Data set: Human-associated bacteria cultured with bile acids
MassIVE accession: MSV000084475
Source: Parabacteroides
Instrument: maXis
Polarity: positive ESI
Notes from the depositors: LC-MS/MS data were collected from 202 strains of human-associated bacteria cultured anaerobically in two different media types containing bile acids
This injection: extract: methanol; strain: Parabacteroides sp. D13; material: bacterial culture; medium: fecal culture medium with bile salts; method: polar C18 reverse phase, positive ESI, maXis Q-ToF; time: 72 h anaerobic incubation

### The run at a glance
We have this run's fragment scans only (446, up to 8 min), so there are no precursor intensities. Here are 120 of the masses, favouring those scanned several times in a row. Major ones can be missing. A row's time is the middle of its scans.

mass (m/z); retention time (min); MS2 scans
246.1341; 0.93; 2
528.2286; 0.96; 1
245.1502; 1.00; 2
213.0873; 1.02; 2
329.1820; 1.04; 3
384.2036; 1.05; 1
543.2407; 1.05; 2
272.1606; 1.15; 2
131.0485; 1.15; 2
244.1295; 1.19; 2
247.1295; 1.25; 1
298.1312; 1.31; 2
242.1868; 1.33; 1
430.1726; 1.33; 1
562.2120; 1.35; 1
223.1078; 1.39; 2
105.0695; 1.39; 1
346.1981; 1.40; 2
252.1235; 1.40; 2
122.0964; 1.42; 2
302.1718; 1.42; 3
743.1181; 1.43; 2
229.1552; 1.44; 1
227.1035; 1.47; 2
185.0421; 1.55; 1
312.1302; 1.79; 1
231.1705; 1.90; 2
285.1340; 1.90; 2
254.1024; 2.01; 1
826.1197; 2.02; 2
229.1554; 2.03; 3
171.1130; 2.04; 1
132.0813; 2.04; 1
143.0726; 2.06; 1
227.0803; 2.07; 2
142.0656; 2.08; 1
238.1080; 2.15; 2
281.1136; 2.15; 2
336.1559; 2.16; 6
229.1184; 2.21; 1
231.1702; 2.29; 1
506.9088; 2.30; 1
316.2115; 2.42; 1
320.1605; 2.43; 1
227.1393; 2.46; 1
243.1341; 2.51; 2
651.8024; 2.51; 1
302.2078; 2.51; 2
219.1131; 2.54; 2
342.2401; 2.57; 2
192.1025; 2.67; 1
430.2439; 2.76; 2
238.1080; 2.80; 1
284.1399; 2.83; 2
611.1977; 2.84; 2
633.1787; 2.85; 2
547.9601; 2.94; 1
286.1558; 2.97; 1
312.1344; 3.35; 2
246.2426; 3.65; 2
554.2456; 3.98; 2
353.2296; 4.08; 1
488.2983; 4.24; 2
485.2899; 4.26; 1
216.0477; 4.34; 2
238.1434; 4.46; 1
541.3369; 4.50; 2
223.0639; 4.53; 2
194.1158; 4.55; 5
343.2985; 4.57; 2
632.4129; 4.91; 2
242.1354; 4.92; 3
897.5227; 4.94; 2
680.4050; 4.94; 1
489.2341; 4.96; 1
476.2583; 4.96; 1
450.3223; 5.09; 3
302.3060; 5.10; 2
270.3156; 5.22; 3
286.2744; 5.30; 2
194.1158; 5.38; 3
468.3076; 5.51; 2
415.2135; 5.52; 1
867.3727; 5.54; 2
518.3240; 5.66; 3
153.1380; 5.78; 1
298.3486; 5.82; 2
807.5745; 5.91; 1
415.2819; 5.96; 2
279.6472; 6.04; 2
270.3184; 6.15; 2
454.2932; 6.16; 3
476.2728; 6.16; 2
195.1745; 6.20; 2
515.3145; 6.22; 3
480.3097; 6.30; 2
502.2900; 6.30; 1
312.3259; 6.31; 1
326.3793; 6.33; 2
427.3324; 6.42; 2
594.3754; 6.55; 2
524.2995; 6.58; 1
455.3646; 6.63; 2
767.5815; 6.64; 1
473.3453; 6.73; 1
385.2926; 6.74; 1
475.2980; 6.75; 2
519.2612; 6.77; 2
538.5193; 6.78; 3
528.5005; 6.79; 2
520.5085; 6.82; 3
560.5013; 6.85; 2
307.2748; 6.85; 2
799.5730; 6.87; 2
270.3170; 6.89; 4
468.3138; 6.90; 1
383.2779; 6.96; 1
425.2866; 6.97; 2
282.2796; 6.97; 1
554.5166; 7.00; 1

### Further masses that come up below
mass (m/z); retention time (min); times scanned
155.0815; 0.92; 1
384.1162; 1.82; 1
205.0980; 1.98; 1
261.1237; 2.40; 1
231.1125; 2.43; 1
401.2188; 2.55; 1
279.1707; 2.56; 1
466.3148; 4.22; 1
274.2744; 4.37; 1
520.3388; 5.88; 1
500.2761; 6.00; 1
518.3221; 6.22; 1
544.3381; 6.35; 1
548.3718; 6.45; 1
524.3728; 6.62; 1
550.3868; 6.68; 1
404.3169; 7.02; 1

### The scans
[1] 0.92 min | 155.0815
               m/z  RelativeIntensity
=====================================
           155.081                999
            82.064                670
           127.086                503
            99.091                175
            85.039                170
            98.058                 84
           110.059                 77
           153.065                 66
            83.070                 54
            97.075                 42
Likely Cyclo-prolylglycine, O=C1NCC(=O)N2CCCC12 or a close isomer (C7H10N2O2, [M+H]+). Class: Carboxylic acids and derivatives.

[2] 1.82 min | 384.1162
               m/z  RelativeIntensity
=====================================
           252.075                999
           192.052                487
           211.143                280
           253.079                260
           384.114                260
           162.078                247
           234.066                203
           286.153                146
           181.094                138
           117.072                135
[M+H]+ of C14H17N5O8; best candidate, uncertain: S-N6-succinyladenosine, O=C(O)CC(Nc1ncnc2c1ncn2C1OC(CO)C(O)C1O)C(=O)O.
Ranked candidates for C14H17N5O8 [M+H]+:
- S-N6-succinyladenosine, O=C(O)CC(Nc1ncnc2c1ncn2C1OC(CO)C(O)C1O)C(=O)O 51%
- something else 49%

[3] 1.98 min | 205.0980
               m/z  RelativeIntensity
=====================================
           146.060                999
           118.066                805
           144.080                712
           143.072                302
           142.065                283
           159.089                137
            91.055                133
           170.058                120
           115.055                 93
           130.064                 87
[M+H]+ of C11H12N2O2, probably Tryptophan, NC(Cc1c[nH]c2ccccc12)C(=O)O. Class: Indoles and derivatives. A better scan would help confirm this.
Ranked candidates for C11H12N2O2 [M+H]+:
- Tryptophan, NC(Cc1c[nH]c2ccccc12)C(=O)O 76%
- something else 24%

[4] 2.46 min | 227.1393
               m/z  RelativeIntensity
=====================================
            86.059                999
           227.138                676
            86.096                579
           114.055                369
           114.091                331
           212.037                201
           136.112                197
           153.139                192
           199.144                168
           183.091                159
Formula C11H18N2O3, ion [M+H]+. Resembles cyclo(L-Leu-L-4-Hyp) (CC(C)CC1NC(=O)C2CC(O)CN2C1=O) but not peak for peak; possibly an isomer.

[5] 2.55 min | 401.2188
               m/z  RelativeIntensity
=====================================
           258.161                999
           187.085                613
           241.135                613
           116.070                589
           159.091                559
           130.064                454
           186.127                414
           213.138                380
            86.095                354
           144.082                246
Likely CC(C)C(NC(=O)C(N)Cc1c[nH]c2ccccc12)C(=O)N1CCCC1C(=O)O or a close isomer (C21H28N4O4, [M+H]+).

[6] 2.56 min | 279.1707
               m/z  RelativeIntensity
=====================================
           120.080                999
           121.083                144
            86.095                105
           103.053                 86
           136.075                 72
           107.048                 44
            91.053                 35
[M+H]+ of C15H22N2O3; a weak lead is H-Phe-Leu-OH, CC(C)CC(NC(=O)C(N)Cc1ccccc1)C(=O)O or something close to it. Class: Carboxylic acids and derivatives.

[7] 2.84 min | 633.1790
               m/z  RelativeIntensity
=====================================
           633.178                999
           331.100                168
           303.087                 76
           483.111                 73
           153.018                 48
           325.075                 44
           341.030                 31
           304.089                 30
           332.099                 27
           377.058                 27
Likely Hesperidin, COc1ccc(C2CC(=O)c3c(O)cc(OC4OC(COC5OC(C)C(O)C(O)C5O)C(O)C(O)C4O)cc3O2)cc1O or a close isomer (C28H34O15, [M+Na]+). Class: Flavonoids.
Ranked candidates for C28H34O15 [M+Na]+:
- Hesperidin, COc1ccc(C2CC(=O)c3c(O)cc(OC4OC(COC5OC(C)C(O)C(O)C5O)C(O)C(O)C4O)cc3O2)cc1O 30%
- Neohesperidin, COc1ccc(C2CC(=O)c3c(O)cc(OC4OC(CO)C(O)C(O)C4OC4OC(C)C(O)C(O)C4O)cc3O2)cc1O 10%
- COc1cc(C2CC(=O)c3c(O)cc(OC4OC(CO)C(O)C(O)C4OC4OC(C)C(O)C(O)C4O)cc3O2)ccc1O 4%
- something else 56%

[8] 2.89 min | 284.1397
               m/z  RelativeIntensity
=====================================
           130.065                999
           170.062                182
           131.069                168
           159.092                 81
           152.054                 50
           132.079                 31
cyclo(L-Trp-L-Pro), O=C1NC(Cc2c[nH]c3ccccc23)C(=O)N2CCCC12 or a close isomer (C16H17N3O2, [M+H]+). Class: Carboxylic acids and derivatives. A better scan would help confirm this.

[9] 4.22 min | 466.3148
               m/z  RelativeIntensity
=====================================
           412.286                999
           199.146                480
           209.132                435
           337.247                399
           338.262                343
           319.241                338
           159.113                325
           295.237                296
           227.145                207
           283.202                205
Likely glycocholic acid, CC(CCC(=O)NCC(=O)O)C1CCC2C3C(O)CC4CC(O)CCC4(C)C3CC(O)C12C or a close isomer (C26H43NO6, [M+H]+).

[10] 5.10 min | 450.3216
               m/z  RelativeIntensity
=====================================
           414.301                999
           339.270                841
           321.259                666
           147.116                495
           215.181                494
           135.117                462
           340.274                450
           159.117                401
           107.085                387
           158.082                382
glycodeoxycholic acid, C26H43NO5, [M+H]+, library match (level 2). SMILES CC(CCC(=O)NCC(=O)O)C1CCC2C3CCC4CC(O)CCC4(C)C3CC(O)C12C. Class: Steroids and steroid derivatives.

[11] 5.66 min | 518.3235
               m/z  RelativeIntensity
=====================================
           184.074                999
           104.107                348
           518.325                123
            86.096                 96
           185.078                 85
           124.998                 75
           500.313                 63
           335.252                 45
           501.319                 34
LPC 18:3, C26H48NO7P, [M+H]+; lysophosphatidylcholine by its class-specific fragments.

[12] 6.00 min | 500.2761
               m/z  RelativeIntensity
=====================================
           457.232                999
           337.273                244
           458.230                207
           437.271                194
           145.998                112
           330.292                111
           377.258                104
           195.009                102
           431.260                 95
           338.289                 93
A weak lead: LPE 18:2, C23H44NO7P, [M+Na]+. A better scan would help confirm this.

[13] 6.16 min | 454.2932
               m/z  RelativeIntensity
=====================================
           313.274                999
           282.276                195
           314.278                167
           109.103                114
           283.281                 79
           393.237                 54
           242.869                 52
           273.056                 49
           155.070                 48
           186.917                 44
Lipid: LPE 16:0 (C21H44NO7P, [M+H]+).

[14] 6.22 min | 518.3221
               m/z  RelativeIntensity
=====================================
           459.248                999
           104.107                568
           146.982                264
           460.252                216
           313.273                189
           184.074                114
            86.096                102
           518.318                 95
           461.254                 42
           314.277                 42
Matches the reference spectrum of LPC 16:0: C24H50NO7P, ion [M+Na]+.

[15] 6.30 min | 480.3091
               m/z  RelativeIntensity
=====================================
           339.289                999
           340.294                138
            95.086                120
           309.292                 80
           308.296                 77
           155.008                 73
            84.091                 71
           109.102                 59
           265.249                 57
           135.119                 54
LPE 18:1, C23H46NO7P, [M+H]+; lysophosphatidylethanolamine by its class-specific fragments.

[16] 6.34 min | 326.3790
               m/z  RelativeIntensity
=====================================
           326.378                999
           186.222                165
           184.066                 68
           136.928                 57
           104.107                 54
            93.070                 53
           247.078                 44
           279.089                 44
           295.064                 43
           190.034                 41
[M]+ of C22H48N; a weak lead is Didecyl-dimethylammonium, CCCCCCCCCC[N+](C)(C)CCCCCCCCCC or something close to it.

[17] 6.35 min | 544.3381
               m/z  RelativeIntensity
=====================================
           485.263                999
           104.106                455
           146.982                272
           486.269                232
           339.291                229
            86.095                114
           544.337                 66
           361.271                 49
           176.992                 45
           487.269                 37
[M+Na]+ of C26H52NO7P. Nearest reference: LPC 18:1; the fit is partial.

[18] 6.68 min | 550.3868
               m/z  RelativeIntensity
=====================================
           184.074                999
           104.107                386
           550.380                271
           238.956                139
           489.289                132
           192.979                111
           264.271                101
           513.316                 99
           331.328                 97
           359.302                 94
Lipid: LPC 20:1 (C28H56NO7P, [M+H]+).

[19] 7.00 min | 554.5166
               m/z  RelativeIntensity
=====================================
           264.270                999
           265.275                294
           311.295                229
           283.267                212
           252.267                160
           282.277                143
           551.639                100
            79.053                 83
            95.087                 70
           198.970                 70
Likely the lipid Cer 34:1;O3 (C34H67NO4, [M+H]+).

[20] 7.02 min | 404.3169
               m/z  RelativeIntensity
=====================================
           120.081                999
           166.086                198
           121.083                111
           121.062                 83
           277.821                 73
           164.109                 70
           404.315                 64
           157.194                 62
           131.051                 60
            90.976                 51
[M+H]+ of C25H41NO3; a weak lead is Phe-C16:0, CCCCCCCCCCCCCCCC(=O)NC(Cc1ccccc1)C(=O)O or something close to it. A better scan would help confirm this.
Ranked candidates for C25H41NO3 [M+H]+:
- Phe-C16:0, CCCCCCCCCCCCCCCC(=O)NC(Cc1ccccc1)C(=O)O 40%
- PABA-C18:0, CCCCCCCCCCCCCCCCCC(=O)Nc1ccc(C(=O)O)cc1 7%
- something else 53%

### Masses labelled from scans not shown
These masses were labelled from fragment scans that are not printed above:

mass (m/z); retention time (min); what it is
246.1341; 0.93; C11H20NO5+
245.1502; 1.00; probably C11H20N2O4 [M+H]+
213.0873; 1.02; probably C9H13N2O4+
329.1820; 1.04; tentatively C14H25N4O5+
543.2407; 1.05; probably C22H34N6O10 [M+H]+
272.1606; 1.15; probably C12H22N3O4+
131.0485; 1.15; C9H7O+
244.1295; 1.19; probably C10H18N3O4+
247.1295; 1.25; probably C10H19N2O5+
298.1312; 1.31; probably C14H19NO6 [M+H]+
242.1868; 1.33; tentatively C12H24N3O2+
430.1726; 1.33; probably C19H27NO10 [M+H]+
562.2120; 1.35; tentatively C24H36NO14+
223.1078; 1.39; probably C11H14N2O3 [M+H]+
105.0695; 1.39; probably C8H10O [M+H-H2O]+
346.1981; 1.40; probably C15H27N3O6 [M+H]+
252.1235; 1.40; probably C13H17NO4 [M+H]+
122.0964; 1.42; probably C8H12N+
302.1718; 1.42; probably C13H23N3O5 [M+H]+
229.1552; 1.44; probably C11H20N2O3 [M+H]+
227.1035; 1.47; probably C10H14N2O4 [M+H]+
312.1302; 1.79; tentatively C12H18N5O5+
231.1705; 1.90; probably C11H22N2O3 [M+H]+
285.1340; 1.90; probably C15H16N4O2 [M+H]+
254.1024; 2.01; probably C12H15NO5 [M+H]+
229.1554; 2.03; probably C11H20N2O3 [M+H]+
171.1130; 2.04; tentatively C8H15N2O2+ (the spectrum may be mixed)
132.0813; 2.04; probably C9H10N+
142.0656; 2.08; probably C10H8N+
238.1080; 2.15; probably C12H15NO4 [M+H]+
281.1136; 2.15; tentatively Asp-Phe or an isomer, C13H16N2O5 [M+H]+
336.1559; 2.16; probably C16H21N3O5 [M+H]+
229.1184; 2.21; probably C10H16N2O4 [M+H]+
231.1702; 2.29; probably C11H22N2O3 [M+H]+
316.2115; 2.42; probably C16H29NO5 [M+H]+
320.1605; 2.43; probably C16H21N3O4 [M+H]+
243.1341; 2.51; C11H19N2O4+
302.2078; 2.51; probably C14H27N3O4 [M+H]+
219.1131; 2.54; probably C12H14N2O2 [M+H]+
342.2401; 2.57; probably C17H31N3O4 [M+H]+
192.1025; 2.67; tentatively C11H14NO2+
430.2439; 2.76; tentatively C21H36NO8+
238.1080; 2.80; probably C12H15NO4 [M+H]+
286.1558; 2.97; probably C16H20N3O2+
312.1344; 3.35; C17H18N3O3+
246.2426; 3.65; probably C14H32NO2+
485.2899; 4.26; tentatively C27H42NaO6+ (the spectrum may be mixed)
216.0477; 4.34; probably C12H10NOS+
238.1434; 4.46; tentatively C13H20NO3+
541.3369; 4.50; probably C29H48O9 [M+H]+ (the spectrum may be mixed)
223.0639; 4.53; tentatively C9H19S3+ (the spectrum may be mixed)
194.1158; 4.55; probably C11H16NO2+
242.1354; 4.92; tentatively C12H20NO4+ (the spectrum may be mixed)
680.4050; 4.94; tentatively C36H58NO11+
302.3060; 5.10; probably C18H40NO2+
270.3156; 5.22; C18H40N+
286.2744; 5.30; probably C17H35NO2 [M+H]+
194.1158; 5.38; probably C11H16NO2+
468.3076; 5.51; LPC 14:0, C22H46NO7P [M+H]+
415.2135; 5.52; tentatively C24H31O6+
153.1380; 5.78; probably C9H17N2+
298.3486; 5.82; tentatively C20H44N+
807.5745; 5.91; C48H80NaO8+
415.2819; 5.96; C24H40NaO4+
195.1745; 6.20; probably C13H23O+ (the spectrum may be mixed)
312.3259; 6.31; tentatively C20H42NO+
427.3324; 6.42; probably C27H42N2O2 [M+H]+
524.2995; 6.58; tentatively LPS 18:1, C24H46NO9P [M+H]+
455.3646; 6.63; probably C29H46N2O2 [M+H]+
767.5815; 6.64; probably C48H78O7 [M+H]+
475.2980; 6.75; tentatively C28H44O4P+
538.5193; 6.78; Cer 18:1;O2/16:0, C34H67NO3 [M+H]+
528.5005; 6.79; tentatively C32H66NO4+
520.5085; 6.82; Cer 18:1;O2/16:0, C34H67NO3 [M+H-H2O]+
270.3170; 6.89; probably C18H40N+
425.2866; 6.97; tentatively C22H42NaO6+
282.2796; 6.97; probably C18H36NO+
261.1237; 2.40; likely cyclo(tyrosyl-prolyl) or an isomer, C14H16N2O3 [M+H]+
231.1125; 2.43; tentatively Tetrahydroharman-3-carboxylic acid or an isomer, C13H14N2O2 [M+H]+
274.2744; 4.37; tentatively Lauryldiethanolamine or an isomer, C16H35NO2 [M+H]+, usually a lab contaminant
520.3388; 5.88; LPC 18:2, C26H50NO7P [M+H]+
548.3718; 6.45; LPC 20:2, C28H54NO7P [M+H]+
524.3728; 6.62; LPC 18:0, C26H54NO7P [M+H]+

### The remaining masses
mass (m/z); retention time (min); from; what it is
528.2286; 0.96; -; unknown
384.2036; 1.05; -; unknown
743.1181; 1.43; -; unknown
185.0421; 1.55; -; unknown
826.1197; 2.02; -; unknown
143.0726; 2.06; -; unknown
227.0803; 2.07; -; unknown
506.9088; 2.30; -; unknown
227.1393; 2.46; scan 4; tentatively cyclo(L-Leu-L-4-Hyp) or an isomer, C11H18N2O3 [M+H]+
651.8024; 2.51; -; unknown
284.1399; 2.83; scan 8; likely cyclo(L-Trp-L-Pro) or an isomer, C16H17N3O2 [M+H]+
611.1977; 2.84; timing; probably [M+H]+ of the molecule that gives 633.1787 (likely Hesperidin or an isomer)
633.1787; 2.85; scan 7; likely Hesperidin or an isomer, C28H34O15 [M+Na]+
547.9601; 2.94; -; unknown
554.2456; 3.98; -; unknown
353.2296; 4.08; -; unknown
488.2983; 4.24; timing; probably [M+Na]+ of the molecule that gives 466.3148 (likely glycocholic acid or an isomer)
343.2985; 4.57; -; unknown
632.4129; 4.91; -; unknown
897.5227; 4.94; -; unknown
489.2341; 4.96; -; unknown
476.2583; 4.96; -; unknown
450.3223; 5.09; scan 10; putatively glycodeoxycholic acid, C26H43NO5 [M+H]+
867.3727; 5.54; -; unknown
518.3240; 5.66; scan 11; LPC 18:3, C26H48NO7P [M+H]+
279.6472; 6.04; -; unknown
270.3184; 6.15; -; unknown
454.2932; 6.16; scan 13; LPE 16:0, C21H44NO7P [M+H]+
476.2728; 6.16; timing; probably [M+Na]+ of the molecule that gives 454.2932 (LPE 16:0)
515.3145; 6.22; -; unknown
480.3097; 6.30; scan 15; LPE 18:1, C23H46NO7P [M+H]+
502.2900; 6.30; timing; probably [M+Na]+ of the molecule that gives 480.3097 (LPE 18:1)
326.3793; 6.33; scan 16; tentatively Didecyl-dimethylammonium or an isomer, C22H48N [M]+, usually a lab contaminant
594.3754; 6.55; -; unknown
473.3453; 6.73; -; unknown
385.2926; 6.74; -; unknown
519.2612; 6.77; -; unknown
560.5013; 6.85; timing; probably [M+Na]+ of the molecule that gives 538.5193 (Cer 18:1;O2/16:0)
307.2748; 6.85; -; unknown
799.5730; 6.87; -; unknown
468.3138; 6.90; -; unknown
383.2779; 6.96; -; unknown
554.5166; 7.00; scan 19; likely Cer 34:1;O3, C34H67NO4 [M+H]+
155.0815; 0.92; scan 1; likely Cyclo-prolylglycine or an isomer, C7H10N2O2 [M+H]+
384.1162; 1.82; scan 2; tentatively S-N6-succinyladenosine, C14H17N5O8 [M+H]+
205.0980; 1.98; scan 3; likely Tryptophan, C11H12N2O2 [M+H]+
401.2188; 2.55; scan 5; likely CC(C)C(NC(=O)C(N)Cc1c[nH]c2ccccc12)C(=O)N1CCCC1C(=O)O or an isomer, C21H28N4O4 [M+H]+
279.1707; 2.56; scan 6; tentatively H-Phe-Leu-OH or an isomer, C15H22N2O3 [M+H]+
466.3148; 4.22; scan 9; likely glycocholic acid or an isomer, C26H43NO6 [M+H]+
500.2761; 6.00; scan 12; tentatively LPE 18:2, C23H44NO7P [M+Na]+
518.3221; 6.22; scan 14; putatively LPC 16:0, C24H50NO7P [M+Na]+
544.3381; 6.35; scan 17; tentatively LPC 18:1 or an isomer, C26H52NO7P [M+Na]+
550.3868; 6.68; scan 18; LPC 20:1, C28H56NO7P [M+H]+
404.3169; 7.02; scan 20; tentatively Phe-C16:0 or an isomer, C25H41NO3 [M+H]+

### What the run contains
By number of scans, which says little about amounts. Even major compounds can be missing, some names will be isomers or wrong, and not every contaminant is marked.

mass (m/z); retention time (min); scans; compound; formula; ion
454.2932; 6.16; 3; LPE 16:0; C21H44NO7P; [M+H]+
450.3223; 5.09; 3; putatively glycodeoxycholic acid; C26H43NO5; [M+H]+
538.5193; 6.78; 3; Cer 18:1;O2/16:0; C34H67NO3; [M+H]+
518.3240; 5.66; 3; LPC 18:3; C26H48NO7P; [M+H]+
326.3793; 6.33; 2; tentatively Didecyl-dimethylammonium or an isomer, usually a lab contaminant; C22H48N; [M]+
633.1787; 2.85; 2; likely Hesperidin or an isomer; C28H34O15; [M+Na]+
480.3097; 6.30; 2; LPE 18:1; C23H46NO7P; [M+H]+
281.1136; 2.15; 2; tentatively Asp-Phe or an isomer; C13H16N2O5; [M+H]+
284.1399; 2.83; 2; likely cyclo(L-Trp-L-Pro) or an isomer; C16H17N3O2; [M+H]+
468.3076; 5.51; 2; LPC 14:0; C22H46NO7P; [M+H]+
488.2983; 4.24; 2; likely glycocholic acid or an isomer; C26H43NO6; probably [M+Na]+
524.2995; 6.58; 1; tentatively LPS 18:1; C24H46NO9P; [M+H]+
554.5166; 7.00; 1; likely Cer 34:1;O3; C34H67NO4; [M+H]+
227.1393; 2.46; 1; tentatively cyclo(L-Leu-L-4-Hyp) or an isomer; C11H18N2O3; [M+H]+
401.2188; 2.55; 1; likely CC(C)C(NC(=O)C(N)Cc1c[nH]c2ccccc12)C(=O)N1CCCC1C(=O)O or an isomer; C21H28N4O4; [M+H]+
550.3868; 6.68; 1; LPC 20:1; C28H56NO7P; [M+H]+
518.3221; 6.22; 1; putatively LPC 16:0; C24H50NO7P; [M+Na]+
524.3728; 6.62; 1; LPC 18:0; C26H54NO7P; [M+H]+
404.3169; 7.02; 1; tentatively Phe-C16:0 or an isomer; C25H41NO3; [M+H]+
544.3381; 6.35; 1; tentatively LPC 18:1 or an isomer; C26H52NO7P; [M+Na]+
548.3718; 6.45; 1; LPC 20:2; C28H54NO7P; [M+H]+
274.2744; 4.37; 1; tentatively Lauryldiethanolamine or an isomer, usually a lab contaminant; C16H35NO2; [M+H]+
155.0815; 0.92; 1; likely Cyclo-prolylglycine or an isomer; C7H10N2O2; [M+H]+
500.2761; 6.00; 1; tentatively LPE 18:2; C23H44NO7P; [M+Na]+
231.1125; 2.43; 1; tentatively Tetrahydroharman-3-carboxylic acid or an isomer; C13H14N2O2; [M+H]+
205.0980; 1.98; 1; likely Tryptophan; C11H12N2O2; [M+H]+
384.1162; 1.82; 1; tentatively S-N6-succinyladenosine; C14H17N5O8; [M+H]+
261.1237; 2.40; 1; likely cyclo(tyrosyl-prolyl) or an isomer; C14H16N2O3; [M+H]+
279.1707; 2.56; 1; tentatively H-Phe-Leu-OH or an isomer; C15H22N2O3; [M+H]+
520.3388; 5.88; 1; LPC 18:2; C26H50NO7P; [M+H]+